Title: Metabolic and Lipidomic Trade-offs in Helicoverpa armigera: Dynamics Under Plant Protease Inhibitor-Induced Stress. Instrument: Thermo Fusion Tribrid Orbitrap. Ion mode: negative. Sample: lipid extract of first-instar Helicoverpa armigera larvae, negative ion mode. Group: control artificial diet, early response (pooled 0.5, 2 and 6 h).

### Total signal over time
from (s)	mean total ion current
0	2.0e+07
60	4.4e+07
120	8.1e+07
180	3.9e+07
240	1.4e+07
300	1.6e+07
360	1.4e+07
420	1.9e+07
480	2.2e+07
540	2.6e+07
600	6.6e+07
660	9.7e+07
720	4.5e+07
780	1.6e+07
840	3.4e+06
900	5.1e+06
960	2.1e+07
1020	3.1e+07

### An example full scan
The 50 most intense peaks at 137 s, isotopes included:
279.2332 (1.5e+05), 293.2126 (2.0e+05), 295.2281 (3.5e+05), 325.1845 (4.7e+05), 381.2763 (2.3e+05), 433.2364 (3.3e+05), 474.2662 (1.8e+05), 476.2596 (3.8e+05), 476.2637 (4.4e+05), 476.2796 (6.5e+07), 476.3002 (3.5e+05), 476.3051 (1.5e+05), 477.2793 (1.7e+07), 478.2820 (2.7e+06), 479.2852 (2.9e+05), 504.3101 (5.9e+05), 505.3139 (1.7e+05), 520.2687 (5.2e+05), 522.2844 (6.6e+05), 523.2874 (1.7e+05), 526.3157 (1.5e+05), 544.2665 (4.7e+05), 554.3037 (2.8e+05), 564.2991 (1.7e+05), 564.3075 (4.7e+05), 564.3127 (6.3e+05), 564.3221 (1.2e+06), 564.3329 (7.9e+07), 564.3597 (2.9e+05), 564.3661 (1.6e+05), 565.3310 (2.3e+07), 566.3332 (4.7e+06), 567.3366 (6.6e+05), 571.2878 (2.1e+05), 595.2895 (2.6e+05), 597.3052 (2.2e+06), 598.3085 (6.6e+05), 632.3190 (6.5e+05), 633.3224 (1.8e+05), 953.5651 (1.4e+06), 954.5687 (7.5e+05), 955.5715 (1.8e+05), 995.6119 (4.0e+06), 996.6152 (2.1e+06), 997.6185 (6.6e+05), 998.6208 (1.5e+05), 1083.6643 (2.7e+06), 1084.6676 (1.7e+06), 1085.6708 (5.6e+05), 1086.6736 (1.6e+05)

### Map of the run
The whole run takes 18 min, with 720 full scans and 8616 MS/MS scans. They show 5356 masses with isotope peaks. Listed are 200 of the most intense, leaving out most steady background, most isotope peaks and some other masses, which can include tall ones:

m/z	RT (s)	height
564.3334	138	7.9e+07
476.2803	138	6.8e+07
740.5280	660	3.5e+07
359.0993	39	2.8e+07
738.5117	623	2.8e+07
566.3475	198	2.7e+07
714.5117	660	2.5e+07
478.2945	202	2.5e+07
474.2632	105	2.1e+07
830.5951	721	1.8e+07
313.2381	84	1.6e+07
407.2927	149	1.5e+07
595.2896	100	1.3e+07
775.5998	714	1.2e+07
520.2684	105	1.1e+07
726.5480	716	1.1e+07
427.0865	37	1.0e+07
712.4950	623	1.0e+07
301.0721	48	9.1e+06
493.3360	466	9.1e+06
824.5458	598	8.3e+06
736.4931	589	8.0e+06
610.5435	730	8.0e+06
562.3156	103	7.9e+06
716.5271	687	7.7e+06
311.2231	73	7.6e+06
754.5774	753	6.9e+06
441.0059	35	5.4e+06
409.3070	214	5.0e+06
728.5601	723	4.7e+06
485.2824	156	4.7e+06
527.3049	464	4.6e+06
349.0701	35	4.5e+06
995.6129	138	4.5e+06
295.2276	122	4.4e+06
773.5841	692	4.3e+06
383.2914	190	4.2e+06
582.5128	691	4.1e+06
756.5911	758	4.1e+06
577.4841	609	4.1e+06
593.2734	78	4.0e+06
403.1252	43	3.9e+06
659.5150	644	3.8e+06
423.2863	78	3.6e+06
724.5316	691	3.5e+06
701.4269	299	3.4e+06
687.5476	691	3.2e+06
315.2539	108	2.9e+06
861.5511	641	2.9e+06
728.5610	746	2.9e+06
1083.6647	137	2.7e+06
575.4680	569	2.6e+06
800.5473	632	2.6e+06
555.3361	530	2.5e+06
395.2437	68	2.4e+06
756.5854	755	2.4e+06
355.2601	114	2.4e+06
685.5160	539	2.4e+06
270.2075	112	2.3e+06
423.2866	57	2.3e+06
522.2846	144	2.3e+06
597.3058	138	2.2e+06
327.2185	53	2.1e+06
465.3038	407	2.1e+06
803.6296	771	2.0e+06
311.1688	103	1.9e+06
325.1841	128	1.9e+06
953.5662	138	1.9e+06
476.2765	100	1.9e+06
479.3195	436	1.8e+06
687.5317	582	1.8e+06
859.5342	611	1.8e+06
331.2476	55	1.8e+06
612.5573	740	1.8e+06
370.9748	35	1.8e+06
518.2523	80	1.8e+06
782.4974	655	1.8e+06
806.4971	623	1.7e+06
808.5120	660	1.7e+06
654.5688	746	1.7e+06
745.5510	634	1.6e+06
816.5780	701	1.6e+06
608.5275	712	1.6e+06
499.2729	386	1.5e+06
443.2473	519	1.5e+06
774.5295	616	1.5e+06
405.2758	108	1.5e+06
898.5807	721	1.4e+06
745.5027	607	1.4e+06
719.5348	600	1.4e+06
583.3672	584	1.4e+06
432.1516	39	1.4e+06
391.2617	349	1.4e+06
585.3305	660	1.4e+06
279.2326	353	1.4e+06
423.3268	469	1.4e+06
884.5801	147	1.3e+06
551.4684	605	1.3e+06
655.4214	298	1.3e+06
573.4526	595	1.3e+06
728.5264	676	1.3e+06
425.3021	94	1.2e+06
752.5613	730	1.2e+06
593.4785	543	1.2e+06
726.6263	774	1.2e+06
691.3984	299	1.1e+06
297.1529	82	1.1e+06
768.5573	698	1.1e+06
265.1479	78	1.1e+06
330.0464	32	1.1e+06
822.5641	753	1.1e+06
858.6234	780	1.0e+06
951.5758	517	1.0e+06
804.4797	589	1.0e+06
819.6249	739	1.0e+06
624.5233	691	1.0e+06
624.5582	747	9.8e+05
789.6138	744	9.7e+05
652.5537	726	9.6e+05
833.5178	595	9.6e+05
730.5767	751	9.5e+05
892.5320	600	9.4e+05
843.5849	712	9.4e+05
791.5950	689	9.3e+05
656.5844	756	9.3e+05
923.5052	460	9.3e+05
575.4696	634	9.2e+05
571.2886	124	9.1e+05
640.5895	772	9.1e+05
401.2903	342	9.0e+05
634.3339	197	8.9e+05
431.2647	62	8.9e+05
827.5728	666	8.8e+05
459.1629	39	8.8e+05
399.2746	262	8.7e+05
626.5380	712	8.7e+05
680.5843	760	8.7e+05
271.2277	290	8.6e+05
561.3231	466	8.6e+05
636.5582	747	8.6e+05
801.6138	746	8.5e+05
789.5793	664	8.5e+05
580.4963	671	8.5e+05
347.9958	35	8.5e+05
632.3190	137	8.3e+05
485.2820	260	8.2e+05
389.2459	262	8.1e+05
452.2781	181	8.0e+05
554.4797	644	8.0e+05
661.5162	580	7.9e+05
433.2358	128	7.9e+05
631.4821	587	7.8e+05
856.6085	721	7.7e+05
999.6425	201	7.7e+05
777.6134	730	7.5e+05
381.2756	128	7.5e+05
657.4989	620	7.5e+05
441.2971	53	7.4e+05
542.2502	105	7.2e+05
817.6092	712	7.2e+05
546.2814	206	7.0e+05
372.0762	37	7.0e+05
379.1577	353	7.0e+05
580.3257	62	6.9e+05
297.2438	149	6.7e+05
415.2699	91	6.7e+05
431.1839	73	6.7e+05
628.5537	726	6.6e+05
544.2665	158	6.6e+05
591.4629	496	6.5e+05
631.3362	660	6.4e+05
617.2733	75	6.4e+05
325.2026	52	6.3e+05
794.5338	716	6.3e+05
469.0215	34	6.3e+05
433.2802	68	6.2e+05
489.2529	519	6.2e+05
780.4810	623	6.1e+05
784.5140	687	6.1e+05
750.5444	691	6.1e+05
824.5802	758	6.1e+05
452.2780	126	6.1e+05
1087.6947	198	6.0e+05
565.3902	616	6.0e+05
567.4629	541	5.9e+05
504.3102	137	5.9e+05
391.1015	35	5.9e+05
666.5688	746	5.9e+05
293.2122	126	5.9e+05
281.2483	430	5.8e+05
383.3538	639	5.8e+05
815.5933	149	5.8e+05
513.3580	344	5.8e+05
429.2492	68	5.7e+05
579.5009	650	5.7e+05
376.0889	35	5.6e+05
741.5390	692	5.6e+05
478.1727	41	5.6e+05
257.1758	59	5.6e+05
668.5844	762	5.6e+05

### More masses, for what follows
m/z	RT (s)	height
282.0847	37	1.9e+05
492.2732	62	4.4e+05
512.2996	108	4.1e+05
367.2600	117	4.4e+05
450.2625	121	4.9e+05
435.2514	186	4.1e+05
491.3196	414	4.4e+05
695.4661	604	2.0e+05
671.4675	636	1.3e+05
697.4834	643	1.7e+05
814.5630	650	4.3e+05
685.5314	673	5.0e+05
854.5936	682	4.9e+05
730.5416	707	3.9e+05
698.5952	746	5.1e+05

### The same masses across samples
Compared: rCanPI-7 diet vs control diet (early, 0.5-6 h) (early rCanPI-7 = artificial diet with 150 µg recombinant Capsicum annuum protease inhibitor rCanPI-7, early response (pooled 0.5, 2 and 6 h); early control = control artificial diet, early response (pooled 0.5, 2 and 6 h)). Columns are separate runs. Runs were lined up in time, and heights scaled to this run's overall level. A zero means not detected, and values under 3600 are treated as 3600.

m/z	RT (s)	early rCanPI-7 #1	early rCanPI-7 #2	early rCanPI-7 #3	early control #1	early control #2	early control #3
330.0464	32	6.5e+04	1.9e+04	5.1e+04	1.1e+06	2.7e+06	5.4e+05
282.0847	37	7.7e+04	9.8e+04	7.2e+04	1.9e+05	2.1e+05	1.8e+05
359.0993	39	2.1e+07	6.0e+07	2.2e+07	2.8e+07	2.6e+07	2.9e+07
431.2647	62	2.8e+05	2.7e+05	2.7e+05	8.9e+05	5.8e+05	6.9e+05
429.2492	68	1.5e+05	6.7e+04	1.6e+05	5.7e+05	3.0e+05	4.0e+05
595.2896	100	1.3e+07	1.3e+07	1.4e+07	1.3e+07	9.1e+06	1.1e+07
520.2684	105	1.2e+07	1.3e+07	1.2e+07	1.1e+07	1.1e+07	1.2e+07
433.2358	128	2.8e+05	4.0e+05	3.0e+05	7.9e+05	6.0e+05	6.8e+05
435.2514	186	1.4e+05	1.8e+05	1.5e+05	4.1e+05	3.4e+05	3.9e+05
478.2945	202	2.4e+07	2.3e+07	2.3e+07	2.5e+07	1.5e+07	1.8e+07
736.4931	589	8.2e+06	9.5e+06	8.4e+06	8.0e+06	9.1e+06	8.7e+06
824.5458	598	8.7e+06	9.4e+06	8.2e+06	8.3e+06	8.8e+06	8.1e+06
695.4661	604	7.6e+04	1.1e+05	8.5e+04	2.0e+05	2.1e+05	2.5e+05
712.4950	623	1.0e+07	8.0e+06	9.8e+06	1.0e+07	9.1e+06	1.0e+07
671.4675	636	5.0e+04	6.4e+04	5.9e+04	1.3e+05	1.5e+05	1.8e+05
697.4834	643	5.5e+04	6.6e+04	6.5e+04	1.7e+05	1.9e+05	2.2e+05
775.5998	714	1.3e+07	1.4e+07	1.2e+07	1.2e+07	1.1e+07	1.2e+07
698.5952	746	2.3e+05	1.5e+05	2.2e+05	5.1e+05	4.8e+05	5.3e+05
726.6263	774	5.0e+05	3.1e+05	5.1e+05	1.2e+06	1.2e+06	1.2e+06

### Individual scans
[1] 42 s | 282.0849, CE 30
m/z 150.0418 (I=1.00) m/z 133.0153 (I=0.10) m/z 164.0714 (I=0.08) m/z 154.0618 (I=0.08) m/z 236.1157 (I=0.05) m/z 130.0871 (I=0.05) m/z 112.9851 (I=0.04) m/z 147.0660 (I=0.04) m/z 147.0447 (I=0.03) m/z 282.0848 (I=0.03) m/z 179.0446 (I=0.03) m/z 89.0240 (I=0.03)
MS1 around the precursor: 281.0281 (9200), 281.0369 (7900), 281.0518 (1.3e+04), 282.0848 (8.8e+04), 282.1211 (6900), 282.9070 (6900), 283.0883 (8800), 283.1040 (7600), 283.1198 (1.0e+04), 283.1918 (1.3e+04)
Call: [M-H]- of C10H13N5O5; probably Guanosine, Nc1nc2c(ncn2C2OC(CO)C(O)C2O)c(=O)[nH]1 or a near isomer. Estimated probability 0.76.
Annotated peaks: 150.0418 = C5H4N5O- (loss of C5H8O4); 154.0618 = C6H8N3O2- (loss of C4H4N2O3); 282.0848 = C10H12N5O5- precursor
Chance of each structure for C10H13N5O5 [M-H]-: Guanosine, Nc1nc2c(ncn2C2OC(CO)C(O)C2O)c(=O)[nH]1, p=0.31; Nc1nc2c(ncn2C2(O)COC(CO)C2O)c(=O)[nH]1, p=0.05; not listed, p=0.64

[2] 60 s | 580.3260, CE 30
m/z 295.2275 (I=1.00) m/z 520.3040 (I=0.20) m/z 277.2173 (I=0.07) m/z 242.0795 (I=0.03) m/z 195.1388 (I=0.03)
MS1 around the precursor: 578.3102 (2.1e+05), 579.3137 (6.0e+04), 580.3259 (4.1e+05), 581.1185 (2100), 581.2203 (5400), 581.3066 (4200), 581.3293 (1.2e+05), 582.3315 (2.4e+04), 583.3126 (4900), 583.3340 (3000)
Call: Tentatively the lipid LPC 18:2;O (C26H50NO8P, [M+HCOO]-). Estimated probability 0.95.
Annotated peaks: 277.2173 = C18H29O2-; 295.2275 = C18H31O3-; 520.3040 = C25H47NO8P- (loss of C2H4O2)

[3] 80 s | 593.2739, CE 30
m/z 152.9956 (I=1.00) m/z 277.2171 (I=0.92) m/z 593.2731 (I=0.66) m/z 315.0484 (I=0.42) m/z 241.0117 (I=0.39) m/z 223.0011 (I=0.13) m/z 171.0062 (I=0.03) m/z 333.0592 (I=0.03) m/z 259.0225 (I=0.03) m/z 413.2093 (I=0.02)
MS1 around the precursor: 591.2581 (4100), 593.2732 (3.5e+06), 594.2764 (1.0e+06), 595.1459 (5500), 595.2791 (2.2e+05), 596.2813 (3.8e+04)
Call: Lipid: LPI 18:3 (C27H47O12P, [M-H]-).
Annotated peaks: 152.9956 = C3H6O5P-; 223.0011 = C6H8O7P-; 241.0117 = C6H10O8P-; 277.2171 = C18H29O2-; 315.0484 = C9H16O10P-; 593.2731 = C27H46O12P- precursor

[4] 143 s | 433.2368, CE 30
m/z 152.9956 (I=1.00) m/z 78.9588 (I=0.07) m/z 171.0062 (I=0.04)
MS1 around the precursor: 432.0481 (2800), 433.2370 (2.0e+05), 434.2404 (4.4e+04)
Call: Likely formula C21H39O7P ([M-H]-, ion C21H38O7P-). Estimated probability 0.99. Class: Glycerophospholipids.
Annotated peaks: 78.9588 = O3P-; 152.9956 = C3H6O5P-; 171.0062 = C3H8O6P-

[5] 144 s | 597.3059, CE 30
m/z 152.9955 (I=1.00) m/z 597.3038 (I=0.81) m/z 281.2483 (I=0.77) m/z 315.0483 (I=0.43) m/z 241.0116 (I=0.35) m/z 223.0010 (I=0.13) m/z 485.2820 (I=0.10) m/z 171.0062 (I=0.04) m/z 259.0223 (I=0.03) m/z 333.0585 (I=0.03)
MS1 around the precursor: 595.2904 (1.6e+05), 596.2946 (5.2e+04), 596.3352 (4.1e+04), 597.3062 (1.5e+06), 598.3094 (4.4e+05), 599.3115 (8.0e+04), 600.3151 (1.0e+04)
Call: Level 3: LPI 18:1 | C27H51O12P | [M-H]-.
Annotated peaks: 152.9955 = C3H6O5P-; 223.0010 = C6H8O7P-; 241.0116 = C6H10O8P-; 281.2483 = C18H33O2-; 315.0483 = C9H16O10P-; 597.3038 = C27H50O12P- precursor

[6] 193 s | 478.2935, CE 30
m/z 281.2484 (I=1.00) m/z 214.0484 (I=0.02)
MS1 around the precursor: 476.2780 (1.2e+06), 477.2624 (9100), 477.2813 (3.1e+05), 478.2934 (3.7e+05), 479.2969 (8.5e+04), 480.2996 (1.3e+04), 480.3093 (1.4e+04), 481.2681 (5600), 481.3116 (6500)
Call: Likely the lipid LPE 18:1 (C23H46NO7P, [M-H]-). Estimated probability 0.81.
Annotated peaks: 281.2484 = C18H33O2- (loss of C5H12NO5P)

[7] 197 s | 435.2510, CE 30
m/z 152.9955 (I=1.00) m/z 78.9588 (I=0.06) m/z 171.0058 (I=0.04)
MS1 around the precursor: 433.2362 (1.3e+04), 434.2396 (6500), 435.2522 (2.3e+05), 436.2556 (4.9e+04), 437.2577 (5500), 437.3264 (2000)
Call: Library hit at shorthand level: LPA 18:1 | C21H41O7P | [M-H]-. The chain is known only by its carbons and double bonds. Belongs to lysophosphatidic acid.
Annotated peaks: 78.9588 = O3P-; 152.9955 = C3H6O5P-; 171.0058 = C3H8O6P-

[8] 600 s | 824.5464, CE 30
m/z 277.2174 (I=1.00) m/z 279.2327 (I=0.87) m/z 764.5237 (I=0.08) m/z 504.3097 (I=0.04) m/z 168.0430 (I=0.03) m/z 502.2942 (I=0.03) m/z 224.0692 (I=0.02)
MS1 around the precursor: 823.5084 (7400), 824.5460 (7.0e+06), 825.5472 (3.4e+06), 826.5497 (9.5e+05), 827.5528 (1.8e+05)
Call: Level 3: PC 18:2_18:3 | C44H78NO8P | [M+HCOO]-.
Annotated peaks: 277.2174 = C18H29O2-; 279.2327 = C18H31O2-; 764.5237 = C43H75NO8P- (loss of C2H4O2)

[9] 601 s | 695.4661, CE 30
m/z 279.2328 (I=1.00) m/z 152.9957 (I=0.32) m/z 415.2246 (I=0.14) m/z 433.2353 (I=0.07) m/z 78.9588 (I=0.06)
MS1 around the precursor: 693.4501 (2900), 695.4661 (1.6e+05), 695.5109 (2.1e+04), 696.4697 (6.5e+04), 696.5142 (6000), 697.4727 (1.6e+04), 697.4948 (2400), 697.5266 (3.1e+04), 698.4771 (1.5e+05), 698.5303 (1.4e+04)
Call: [M-H]- of PA 18:2_18:2, C39H69O8P (rule-based lipid annotation). Chain lengths come from the fragments; sn-positions and double-bond positions are open.
Annotated peaks: 78.9588 = O3P-; 152.9957 = C3H6O5P-; 279.2328 = C18H31O2-; 415.2246 = C21H36O6P-; 433.2353 = C21H38O7P-

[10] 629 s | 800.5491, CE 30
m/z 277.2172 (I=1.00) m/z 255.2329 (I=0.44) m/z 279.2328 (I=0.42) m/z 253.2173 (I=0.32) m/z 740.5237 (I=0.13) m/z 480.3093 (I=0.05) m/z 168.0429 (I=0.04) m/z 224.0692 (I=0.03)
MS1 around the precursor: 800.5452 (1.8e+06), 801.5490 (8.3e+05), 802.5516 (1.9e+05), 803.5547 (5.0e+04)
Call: Lipid: PC 34:3 (C42H78NO8P, [M+HCOO]-).
Annotated peaks: 253.2173 = C16H29O2-; 255.2329 = C16H31O2-; 277.2172 = C18H29O2-; 279.2328 = C18H31O2-; 480.3093 = C23H47NO7P-; 740.5237 = C41H75NO8P- (loss of C2H4O2)

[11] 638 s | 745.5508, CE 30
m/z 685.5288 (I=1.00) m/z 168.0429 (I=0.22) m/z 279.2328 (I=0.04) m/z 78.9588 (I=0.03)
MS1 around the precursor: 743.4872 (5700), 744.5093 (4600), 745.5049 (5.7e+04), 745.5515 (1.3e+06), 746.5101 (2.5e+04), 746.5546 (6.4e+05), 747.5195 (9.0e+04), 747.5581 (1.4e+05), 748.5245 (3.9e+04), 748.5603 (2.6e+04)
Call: Fragments are those of a sphingomyelin. Mass fits SM 34:2;O2, C39H77N2O6P, as [M+HCOO]-.
Annotated peaks: 168.0429 = C4H11NO4P-; 685.5288 = C38H74N2O6P- (loss of C2H4O2)

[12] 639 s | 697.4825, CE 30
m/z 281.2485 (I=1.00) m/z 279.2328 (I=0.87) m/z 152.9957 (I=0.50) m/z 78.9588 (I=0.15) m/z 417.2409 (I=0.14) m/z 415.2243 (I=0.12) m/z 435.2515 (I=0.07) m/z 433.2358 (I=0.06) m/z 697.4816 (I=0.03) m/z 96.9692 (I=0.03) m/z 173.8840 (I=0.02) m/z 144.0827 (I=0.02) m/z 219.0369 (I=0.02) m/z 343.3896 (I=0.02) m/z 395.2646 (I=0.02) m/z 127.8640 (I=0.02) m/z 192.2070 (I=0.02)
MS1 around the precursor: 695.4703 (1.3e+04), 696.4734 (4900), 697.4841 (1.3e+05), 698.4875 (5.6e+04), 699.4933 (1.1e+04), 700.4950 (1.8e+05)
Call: Level 3: PA 18:1_18:2 | C39H71O8P | [M-H]-. Chain lengths come from the fragments; sn-positions and double-bond positions are open.
Annotated peaks: 78.9588 = O3P-; 152.9957 = C3H6O5P-; 279.2328 = C18H31O2-; 281.2485 = C18H33O2-; 415.2243 = C21H36O6P-; 417.2409 = C21H38O6P-; 433.2358 = C21H38O7P-; 435.2515 = C21H40O7P-; 697.4816 = C39H70O8P- precursor

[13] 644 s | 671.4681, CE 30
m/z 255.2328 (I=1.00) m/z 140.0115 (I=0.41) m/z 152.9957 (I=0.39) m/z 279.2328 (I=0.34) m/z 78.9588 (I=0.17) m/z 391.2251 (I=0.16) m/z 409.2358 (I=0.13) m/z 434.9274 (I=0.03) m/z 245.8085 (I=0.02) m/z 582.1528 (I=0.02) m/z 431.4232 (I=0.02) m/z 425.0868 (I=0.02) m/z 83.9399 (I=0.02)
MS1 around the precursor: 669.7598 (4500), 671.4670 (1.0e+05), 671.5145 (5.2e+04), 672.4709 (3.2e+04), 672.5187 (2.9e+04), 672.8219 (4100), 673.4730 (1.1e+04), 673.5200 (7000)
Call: phosphatidic acid; PA 16:0_18:2; C37H69O8P; [M-H]-.
Annotated peaks: 78.9588 = O3P-; 140.0115 = C6H4O4-•; 152.9957 = C3H6O5P-; 255.2328 = C16H31O2-; 279.2328 = C18H31O2-; 391.2251 = C19H36O6P-; 409.2358 = C19H38O7P-

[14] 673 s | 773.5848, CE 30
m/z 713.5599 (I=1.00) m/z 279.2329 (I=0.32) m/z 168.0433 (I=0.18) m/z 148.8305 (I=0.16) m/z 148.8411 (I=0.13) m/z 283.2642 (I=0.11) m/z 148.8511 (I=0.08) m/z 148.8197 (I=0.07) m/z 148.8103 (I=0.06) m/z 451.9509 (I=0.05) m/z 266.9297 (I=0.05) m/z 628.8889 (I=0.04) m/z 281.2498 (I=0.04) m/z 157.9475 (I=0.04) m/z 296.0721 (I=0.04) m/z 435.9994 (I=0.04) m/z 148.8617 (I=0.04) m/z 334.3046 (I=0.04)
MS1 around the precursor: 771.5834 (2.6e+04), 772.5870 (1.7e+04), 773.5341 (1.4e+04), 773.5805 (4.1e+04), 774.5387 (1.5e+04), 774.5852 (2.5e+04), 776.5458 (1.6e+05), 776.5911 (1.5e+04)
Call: sphingomyelin; SM 36:2;O2; C41H81N2O6P; [M+HCOO]-.
Annotated peaks: 168.0433 = C4H11NO4P-; 279.2329 = C18H31O2-; 281.2498 = C18H33O2-; 283.2642 = C18H35O2-; 713.5599 = C40H78N2O6P- (loss of C2H4O2)

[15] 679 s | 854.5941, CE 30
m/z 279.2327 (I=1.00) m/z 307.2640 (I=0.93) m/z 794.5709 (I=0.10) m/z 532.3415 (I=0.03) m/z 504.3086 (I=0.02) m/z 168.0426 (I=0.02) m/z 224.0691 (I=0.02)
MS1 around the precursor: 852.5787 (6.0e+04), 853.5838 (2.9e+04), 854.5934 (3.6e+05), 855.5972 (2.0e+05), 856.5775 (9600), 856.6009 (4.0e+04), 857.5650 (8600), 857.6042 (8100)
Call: The fragments point to phosphatidylcholine: PC 18:2_20:2, C46H84NO8P, [M+HCOO]-.
Annotated peaks: 279.2327 = C18H31O2-; 307.2640 = C20H35O2-; 794.5709 = C45H81NO8P- (loss of C2H4O2)

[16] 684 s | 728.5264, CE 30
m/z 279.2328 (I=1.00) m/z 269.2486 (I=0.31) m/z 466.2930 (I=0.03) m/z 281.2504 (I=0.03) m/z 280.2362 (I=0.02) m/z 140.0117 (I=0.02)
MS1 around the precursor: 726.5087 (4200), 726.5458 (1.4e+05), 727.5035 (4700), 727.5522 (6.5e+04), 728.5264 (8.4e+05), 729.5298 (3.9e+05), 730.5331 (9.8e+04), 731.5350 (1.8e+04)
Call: Level 3: PE 17:0_18:2 | C40H76NO8P | [M-H]-.
Annotated peaks: 269.2486 = C17H33O2-; 279.2328 = C18H31O2-

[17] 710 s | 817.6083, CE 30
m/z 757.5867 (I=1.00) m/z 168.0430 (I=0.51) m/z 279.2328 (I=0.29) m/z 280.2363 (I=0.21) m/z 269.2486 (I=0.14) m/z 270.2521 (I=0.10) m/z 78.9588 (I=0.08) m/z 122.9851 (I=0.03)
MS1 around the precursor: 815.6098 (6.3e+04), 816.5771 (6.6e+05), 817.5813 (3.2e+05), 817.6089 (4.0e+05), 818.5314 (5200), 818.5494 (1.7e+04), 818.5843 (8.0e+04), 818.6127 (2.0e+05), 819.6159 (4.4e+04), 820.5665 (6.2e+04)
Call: Likely the lipid SM 38:2;O3 (C43H85N2O7P, [M+HCOO]-). Estimated probability 0.80.
Annotated peaks: 78.9588 = O3P-; 168.0430 = C4H11NO4P-; 269.2486 = C17H33O2-; 279.2328 = C18H31O2-; 757.5867 = C42H82N2O7P- (loss of C2H4O2)

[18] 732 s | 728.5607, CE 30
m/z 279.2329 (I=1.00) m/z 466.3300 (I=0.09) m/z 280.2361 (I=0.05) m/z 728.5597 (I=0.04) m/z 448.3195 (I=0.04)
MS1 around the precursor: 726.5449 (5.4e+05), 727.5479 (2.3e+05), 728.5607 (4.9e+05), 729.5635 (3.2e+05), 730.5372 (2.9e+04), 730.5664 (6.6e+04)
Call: C41H80NO7P, seen as [M-H]-: PE O-36:2. (ether phosphatidylethanolamine).
Annotated peaks: 279.2329 = C18H31O2-; 448.3195 = C23H47NO5P-; 466.3300 = C23H49NO6P-; 728.5597 = C41H79NO7P- precursor

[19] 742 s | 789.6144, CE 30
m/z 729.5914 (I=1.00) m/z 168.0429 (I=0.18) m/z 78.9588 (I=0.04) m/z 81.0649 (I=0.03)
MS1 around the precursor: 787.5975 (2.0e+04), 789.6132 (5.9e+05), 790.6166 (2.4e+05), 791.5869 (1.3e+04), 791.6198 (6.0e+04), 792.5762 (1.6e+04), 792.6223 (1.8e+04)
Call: [M+HCOO]- of SM 37:1;O2, C42H85N2O6P (rule-based lipid annotation). Only the total of carbons and double bonds is known.
Annotated peaks: 168.0429 = C4H11NO4P-; 729.5914 = C41H82N2O6P- (loss of C2H4O2)

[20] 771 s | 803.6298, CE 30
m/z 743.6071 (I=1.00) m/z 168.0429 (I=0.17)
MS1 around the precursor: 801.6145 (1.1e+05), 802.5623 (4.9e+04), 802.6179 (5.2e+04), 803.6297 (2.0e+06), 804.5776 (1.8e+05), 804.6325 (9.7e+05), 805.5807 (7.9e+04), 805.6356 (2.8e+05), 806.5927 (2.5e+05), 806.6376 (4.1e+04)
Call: Lipid SM 38:1;O2 (C43H87N2O6P, [M+HCOO]-); chains and positions are not fixed. Estimated probability 0.99.
Annotated peaks: 168.0429 = C4H11NO4P-; 743.6071 = C42H84N2O6P- (loss of C2H4O2)

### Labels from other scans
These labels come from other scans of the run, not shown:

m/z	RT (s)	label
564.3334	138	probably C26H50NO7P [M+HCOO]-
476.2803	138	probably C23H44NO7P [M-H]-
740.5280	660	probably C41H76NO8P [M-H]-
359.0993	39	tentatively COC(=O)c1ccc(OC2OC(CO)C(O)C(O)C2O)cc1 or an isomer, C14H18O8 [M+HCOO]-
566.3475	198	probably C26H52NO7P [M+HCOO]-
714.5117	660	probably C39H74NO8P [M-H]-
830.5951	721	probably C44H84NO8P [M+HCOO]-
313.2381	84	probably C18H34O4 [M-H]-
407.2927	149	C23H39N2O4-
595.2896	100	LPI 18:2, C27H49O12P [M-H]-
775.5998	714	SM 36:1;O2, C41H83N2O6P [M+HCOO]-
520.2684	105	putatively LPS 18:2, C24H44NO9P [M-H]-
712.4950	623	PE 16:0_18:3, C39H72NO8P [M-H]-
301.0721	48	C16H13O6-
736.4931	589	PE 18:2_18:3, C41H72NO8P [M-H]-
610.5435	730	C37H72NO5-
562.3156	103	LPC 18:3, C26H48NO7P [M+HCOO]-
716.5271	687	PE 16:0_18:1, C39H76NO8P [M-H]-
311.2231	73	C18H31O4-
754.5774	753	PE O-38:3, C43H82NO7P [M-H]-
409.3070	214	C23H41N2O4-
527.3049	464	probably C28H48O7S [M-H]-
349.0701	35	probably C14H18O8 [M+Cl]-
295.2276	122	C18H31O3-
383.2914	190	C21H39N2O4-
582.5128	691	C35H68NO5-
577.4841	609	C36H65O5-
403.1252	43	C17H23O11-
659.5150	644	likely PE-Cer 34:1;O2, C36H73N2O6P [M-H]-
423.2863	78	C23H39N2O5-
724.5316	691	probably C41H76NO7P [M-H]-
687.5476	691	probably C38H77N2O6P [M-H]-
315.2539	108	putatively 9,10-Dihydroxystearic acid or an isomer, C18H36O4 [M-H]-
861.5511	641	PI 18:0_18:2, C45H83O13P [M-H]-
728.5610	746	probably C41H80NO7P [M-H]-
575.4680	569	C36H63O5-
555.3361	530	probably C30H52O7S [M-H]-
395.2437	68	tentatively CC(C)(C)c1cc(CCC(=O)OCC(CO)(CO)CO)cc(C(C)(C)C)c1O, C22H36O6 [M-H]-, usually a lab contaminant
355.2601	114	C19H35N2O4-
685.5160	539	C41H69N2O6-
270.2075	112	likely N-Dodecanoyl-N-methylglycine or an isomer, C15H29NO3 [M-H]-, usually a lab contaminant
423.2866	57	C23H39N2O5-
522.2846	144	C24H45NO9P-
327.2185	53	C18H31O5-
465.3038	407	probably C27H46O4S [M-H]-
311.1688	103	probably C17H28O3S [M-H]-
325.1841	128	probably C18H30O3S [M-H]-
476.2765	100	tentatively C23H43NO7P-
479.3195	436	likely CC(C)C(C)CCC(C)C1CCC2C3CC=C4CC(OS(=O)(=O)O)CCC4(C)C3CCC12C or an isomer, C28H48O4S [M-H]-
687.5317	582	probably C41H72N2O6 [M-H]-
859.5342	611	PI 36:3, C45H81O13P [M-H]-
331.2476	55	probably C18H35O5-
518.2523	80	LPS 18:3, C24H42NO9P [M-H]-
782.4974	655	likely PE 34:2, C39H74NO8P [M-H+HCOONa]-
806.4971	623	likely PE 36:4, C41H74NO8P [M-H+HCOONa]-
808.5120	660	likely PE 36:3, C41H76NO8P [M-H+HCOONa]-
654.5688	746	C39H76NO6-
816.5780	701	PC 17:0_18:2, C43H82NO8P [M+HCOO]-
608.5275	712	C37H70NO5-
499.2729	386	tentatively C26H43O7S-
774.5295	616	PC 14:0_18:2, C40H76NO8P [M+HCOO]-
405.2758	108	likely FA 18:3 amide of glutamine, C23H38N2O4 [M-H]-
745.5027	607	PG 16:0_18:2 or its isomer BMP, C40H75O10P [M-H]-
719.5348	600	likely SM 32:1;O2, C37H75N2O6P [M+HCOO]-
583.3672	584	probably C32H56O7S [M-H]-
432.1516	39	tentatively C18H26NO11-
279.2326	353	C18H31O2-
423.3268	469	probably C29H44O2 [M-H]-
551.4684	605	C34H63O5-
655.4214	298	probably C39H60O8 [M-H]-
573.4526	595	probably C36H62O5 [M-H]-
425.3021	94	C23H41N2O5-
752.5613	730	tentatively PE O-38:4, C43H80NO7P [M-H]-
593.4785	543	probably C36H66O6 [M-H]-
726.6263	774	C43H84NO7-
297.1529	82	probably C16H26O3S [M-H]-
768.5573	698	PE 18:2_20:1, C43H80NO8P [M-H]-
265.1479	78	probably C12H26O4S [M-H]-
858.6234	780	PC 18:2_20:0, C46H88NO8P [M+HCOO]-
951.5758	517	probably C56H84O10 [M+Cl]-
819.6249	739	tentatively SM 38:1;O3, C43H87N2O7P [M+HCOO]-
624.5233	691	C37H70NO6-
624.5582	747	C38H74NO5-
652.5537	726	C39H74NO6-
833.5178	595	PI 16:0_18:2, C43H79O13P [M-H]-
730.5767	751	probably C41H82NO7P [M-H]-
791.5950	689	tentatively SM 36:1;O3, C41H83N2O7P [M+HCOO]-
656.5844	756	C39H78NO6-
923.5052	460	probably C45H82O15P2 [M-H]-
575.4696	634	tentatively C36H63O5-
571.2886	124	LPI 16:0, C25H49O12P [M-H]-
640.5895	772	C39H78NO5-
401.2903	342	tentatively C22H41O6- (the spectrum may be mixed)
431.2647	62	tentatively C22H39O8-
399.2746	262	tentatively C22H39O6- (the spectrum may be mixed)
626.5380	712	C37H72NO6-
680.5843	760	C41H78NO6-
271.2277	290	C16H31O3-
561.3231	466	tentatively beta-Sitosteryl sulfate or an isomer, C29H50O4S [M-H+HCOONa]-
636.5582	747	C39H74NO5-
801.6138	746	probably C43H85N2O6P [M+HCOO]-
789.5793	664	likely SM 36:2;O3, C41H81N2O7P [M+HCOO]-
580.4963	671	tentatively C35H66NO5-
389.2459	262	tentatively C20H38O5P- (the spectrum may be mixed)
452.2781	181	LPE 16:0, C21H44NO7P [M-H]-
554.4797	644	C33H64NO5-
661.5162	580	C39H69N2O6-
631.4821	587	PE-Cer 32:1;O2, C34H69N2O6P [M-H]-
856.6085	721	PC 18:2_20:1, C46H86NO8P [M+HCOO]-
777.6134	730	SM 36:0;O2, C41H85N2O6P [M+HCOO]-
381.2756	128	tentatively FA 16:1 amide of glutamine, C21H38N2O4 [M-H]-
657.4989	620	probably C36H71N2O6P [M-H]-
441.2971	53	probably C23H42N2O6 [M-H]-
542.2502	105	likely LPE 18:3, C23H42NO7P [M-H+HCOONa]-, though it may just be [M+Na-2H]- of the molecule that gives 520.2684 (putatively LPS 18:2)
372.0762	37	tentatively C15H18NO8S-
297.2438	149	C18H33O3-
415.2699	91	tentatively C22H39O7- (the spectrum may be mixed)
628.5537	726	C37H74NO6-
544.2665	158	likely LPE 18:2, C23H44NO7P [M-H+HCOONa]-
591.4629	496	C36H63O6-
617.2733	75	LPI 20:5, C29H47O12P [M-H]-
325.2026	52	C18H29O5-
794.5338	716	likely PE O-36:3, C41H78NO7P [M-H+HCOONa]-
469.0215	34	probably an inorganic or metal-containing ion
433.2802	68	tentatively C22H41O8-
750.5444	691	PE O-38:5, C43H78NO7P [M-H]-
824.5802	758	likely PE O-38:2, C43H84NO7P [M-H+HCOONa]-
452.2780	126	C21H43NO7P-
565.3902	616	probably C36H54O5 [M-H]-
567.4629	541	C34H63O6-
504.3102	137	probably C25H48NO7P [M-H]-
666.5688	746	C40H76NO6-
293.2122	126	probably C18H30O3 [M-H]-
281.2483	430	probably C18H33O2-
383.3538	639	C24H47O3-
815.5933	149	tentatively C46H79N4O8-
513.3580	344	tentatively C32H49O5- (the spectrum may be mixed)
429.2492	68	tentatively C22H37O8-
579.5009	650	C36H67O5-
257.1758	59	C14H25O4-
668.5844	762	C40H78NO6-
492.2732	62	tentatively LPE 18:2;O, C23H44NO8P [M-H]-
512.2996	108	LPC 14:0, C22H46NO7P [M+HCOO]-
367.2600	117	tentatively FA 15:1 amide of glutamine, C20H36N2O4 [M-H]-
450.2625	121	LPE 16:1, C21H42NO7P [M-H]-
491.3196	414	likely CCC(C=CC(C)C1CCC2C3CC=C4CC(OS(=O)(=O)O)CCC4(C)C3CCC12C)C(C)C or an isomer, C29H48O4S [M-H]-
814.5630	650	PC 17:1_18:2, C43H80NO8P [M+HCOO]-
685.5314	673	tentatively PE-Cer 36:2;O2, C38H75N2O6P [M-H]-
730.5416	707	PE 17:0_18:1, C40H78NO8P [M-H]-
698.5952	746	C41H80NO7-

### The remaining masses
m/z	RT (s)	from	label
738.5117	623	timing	probably [M-H]- of the molecule that gives 806.4971 (likely PE 36:4)
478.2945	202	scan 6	likely LPE 18:1, C23H46NO7P [M-H]-
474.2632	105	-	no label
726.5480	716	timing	probably [M-H]- of the molecule that gives 794.5338 (likely PE O-36:3)
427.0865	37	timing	probably [M+HCOO+HCOONa]- of the molecule that gives 359.0993 (tentatively COC(=O)c1ccc(OC2OC(CO)C(O)C(O)C2O)cc1 or an isomer)
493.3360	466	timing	probably [M-H]- of the molecule that gives 561.3231 (tentatively beta-Sitosteryl sulfate or an isomer)
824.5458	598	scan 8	PC 18:2_18:3, C44H78NO8P [M+HCOO]-
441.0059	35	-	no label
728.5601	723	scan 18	putatively PE O-36:2, C41H80NO7P [M-H]-
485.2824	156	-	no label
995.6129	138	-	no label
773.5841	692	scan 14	SM 36:2;O2, C41H81N2O6P [M+HCOO]-
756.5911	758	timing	probably [M-H]- of the molecule that gives 824.5802 (likely PE O-38:2)
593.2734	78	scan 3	LPI 18:3, C27H47O12P [M-H]-
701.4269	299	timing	probably [M+HCOO]- of the molecule that gives 655.4214 (C39H60O8)
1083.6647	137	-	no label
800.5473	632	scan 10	PC 34:3, C42H78NO8P [M+HCOO]-
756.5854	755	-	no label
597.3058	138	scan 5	LPI 18:1, C27H51O12P [M-H]-
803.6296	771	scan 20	SM 38:1;O2, C43H87N2O6P [M+HCOO]-
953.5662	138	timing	probably [2M-H]- of the molecule that gives 476.2803 (C23H44NO7P)
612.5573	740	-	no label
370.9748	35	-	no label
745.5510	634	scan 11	SM 34:2;O2, C39H77N2O6P [M+HCOO]-
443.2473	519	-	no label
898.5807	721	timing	probably [M+HCOO+HCOONa]- of the molecule that gives 830.5951 (C44H84NO8P)
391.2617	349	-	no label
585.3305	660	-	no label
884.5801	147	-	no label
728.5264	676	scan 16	PE 17:0_18:2, C40H76NO8P [M-H]-
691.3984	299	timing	probably [M+Cl]- of the molecule that gives 655.4214 (C39H60O8)
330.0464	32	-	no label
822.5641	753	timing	probably [M-H+HCOONa]- of the molecule that gives 754.5774 (PE O-38:3)
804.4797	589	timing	probably [M-H+HCOONa]- of the molecule that gives 736.4931 (PE 18:2_18:3)
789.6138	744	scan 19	SM 37:1;O2, C42H85N2O6P [M+HCOO]-
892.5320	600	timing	probably [M+HCOO+HCOONa]- of the molecule that gives 824.5458 (PC 18:2_18:3)
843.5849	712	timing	probably [M+HCOO+HCOONa]- of the molecule that gives 775.5998 (SM 36:1;O2)
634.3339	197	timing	probably [M+HCOO+HCOONa]- of the molecule that gives 566.3475 (C26H52NO7P)
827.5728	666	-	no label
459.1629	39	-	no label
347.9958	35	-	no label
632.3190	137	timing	probably [M+HCOO+HCOONa]- of the molecule that gives 564.3334 (C26H50NO7P)
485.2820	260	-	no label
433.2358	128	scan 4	probably C21H39O7P [M-H]-
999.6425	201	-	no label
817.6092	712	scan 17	likely SM 38:2;O3, C43H85N2O7P [M+HCOO]-
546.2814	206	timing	probably [M-H+HCOONa]- of the molecule that gives 478.2945 (likely LPE 18:1)
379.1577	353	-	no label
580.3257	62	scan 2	tentatively LPC 18:2;O, C26H50NO8P [M+HCOO]-
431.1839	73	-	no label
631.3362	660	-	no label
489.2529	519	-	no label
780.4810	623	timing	probably [M-H+HCOONa]- of the molecule that gives 712.4950 (PE 16:0_18:3)
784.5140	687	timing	probably [M-H+HCOONa]- of the molecule that gives 716.5271 (PE 16:0_18:1)
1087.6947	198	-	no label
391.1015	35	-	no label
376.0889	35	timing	probably [M+NO3]- of the molecule that gives 349.0701 (C14H18O8)
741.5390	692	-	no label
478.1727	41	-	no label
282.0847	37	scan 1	likely Guanosine or an isomer, C10H13N5O5 [M-H]-
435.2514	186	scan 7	putatively LPA 18:1, C21H41O7P [M-H]-
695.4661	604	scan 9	PA 18:2_18:2, C39H69O8P [M-H]-
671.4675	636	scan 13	PA 16:0_18:2, C37H69O8P [M-H]-
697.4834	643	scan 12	PA 18:1_18:2, C39H71O8P [M-H]-
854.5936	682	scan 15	PC 18:2_20:2, C46H84NO8P [M+HCOO]-

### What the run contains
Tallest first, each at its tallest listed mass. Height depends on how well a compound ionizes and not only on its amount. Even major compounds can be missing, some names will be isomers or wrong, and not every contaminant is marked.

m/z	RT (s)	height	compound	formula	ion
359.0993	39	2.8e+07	tentatively COC(=O)c1ccc(OC2OC(CO)C(O)C(O)C2O)cc1 or an isomer	C14H18O8	[M+HCOO]-
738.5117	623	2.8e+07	likely PE 36:4	C41H74NO8P	probably [M-H]-
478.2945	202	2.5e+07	likely LPE 18:1	C23H46NO7P	[M-H]-
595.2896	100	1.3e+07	LPI 18:2	C27H49O12P	[M-H]-
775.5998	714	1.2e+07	SM 36:1;O2	C41H83N2O6P	[M+HCOO]-
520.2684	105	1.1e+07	putatively LPS 18:2	C24H44NO9P	[M-H]-
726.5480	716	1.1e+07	likely PE O-36:3	C41H78NO7P	probably [M-H]-
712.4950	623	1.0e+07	PE 16:0_18:3	C39H72NO8P	[M-H]-
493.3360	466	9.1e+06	tentatively beta-Sitosteryl sulfate or an isomer	C29H50O4S	probably [M-H]-
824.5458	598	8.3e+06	PC 18:2_18:3	C44H78NO8P	[M+HCOO]-
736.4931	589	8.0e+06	PE 18:2_18:3	C41H72NO8P	[M-H]-
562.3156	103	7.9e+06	LPC 18:3	C26H48NO7P	[M+HCOO]-
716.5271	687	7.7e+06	PE 16:0_18:1	C39H76NO8P	[M-H]-
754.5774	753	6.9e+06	PE O-38:3	C43H82NO7P	[M-H]-
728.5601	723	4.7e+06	putatively PE O-36:2	C41H80NO7P	[M-H]-
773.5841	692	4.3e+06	SM 36:2;O2	C41H81N2O6P	[M+HCOO]-
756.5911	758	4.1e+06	likely PE O-38:2	C43H84NO7P	probably [M-H]-
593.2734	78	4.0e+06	LPI 18:3	C27H47O12P	[M-H]-
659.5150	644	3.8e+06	likely PE-Cer 34:1;O2	C36H73N2O6P	[M-H]-
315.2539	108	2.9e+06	putatively 9,10-Dihydroxystearic acid or an isomer	C18H36O4	[M-H]-
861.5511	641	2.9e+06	PI 18:0_18:2	C45H83O13P	[M-H]-
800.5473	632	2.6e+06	PC 34:3	C42H78NO8P	[M+HCOO]-
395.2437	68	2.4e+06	tentatively CC(C)(C)c1cc(CCC(=O)OCC(CO)(CO)CO)cc(C(C)(C)C)c1O, usually a lab contaminant	C22H36O6	[M-H]-
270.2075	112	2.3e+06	likely N-Dodecanoyl-N-methylglycine or an isomer, usually a lab contaminant	C15H29NO3	[M-H]-
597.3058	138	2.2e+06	LPI 18:1	C27H51O12P	[M-H]-
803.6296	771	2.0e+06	SM 38:1;O2	C43H87N2O6P	[M+HCOO]-
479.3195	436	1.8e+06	likely CC(C)C(C)CCC(C)C1CCC2C3CC=C4CC(OS(=O)(=O)O)CCC4(C)C3CCC12C or an isomer	C28H48O4S	[M-H]-
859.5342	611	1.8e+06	PI 36:3	C45H81O13P	[M-H]-
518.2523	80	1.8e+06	LPS 18:3	C24H42NO9P	[M-H]-
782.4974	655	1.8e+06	likely PE 34:2	C39H74NO8P	[M-H+HCOONa]-
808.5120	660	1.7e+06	likely PE 36:3	C41H76NO8P	[M-H+HCOONa]-
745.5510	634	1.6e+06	SM 34:2;O2	C39H77N2O6P	[M+HCOO]-
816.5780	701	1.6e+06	PC 17:0_18:2	C43H82NO8P	[M+HCOO]-
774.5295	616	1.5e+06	PC 14:0_18:2	C40H76NO8P	[M+HCOO]-
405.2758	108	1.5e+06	likely FA 18:3 amide of glutamine	C23H38N2O4	[M-H]-
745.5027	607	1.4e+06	PG 16:0_18:2 or its isomer BMP	C40H75O10P	[M-H]-
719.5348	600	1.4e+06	likely SM 32:1;O2	C37H75N2O6P	[M+HCOO]-
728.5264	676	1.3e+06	PE 17:0_18:2	C40H76NO8P	[M-H]-
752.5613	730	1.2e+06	tentatively PE O-38:4	C43H80NO7P	[M-H]-
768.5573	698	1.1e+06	PE 18:2_20:1	C43H80NO8P	[M-H]-
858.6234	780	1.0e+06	PC 18:2_20:0	C46H88NO8P	[M+HCOO]-
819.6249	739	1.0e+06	tentatively SM 38:1;O3	C43H87N2O7P	[M+HCOO]-
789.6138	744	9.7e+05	SM 37:1;O2	C42H85N2O6P	[M+HCOO]-
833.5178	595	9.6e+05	PI 16:0_18:2	C43H79O13P	[M-H]-
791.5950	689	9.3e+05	tentatively SM 36:1;O3	C41H83N2O7P	[M+HCOO]-
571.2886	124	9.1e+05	LPI 16:0	C25H49O12P	[M-H]-
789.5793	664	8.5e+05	likely SM 36:2;O3	C41H81N2O7P	[M+HCOO]-
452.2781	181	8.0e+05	LPE 16:0	C21H44NO7P	[M-H]-
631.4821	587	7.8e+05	PE-Cer 32:1;O2	C34H69N2O6P	[M-H]-
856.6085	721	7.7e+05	PC 18:2_20:1	C46H86NO8P	[M+HCOO]-
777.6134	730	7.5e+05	SM 36:0;O2	C41H85N2O6P	[M+HCOO]-
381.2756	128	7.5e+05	tentatively FA 16:1 amide of glutamine	C21H38N2O4	[M-H]-
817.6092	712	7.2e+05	likely SM 38:2;O3	C43H85N2O7P	[M+HCOO]-
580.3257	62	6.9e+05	tentatively LPC 18:2;O	C26H50NO8P	[M+HCOO]-
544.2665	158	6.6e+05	likely LPE 18:2	C23H44NO7P	[M-H+HCOONa]-
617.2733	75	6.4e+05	LPI 20:5	C29H47O12P	[M-H]-
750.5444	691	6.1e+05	PE O-38:5	C43H78NO7P	[M-H]-
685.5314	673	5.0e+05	tentatively PE-Cer 36:2;O2	C38H75N2O6P	[M-H]-
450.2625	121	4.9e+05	LPE 16:1	C21H42NO7P	[M-H]-
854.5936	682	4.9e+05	PC 18:2_20:2	C46H84NO8P	[M+HCOO]-
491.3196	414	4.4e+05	likely CCC(C=CC(C)C1CCC2C3CC=C4CC(OS(=O)(=O)O)CCC4(C)C3CCC12C)C(C)C or an isomer	C29H48O4S	[M-H]-
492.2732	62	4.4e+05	tentatively LPE 18:2;O	C23H44NO8P	[M-H]-
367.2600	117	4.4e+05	tentatively FA 15:1 amide of glutamine	C20H36N2O4	[M-H]-
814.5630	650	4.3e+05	PC 17:1_18:2	C43H80NO8P	[M+HCOO]-
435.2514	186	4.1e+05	putatively LPA 18:1	C21H41O7P	[M-H]-
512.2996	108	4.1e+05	LPC 14:0	C22H46NO7P	[M+HCOO]-
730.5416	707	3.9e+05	PE 17:0_18:1	C40H78NO8P	[M-H]-

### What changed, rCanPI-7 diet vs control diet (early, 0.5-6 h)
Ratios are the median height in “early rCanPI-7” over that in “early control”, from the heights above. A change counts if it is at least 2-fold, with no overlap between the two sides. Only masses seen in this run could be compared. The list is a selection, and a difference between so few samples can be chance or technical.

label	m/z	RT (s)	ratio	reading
likely LPE 18:1, C23H46NO7P [M-H]-	478.2945	202	1.3	no clear difference
LPI 18:2, C27H49O12P [M-H]-	595.2896	100	1.2	no clear difference
putatively LPS 18:2, C24H44NO9P [M-H]-	520.2684	105	1.1	no clear difference
SM 36:1;O2, C41H83N2O6P [M+HCOO]-	775.5998	714	1.1	no clear difference
PC 18:2_18:3, C44H78NO8P [M+HCOO]-	824.5458	598	1	no clear difference
PE 16:0_18:3, C39H72NO8P [M-H]-	712.4950	623	0.98	no clear difference
PE 18:2_18:3, C41H72NO8P [M-H]-	736.4931	589	0.97	no clear difference
tentatively COC(=O)c1ccc(OC2OC(CO)C(O)C(O)C2O)cc1 or an isomer, C14H18O8 [M+HCOO]-	359.0993	39	0.79	no clear difference
probably C21H39O7P [M-H]-	433.2358	128	0.44	down in early rCanPI-7
C41H80NO7-	698.5952	746	0.43	down in early rCanPI-7
C43H84NO7-	726.6263	774	0.42	down in early rCanPI-7
likely Guanosine or an isomer, C10H13N5O5 [M-H]-	282.0847	37	0.41	down in early rCanPI-7
PA 18:2_18:2, C39H69O8P [M-H]-	695.4661	604	0.4	down in early rCanPI-7
PA 16:0_18:2, C37H69O8P [M-H]-	671.4675	636	0.39	down in early rCanPI-7
tentatively C22H39O8-	431.2647	62	0.39	down in early rCanPI-7
putatively LPA 18:1, C21H41O7P [M-H]-	435.2514	186	0.38	down in early rCanPI-7
tentatively C22H37O8-	429.2492	68	0.38	down in early rCanPI-7
PA 18:1_18:2, C39H71O8P [M-H]-	697.4834	643	0.34	down in early rCanPI-7
no label	330.0464	32	0.046	down in early rCanPI-7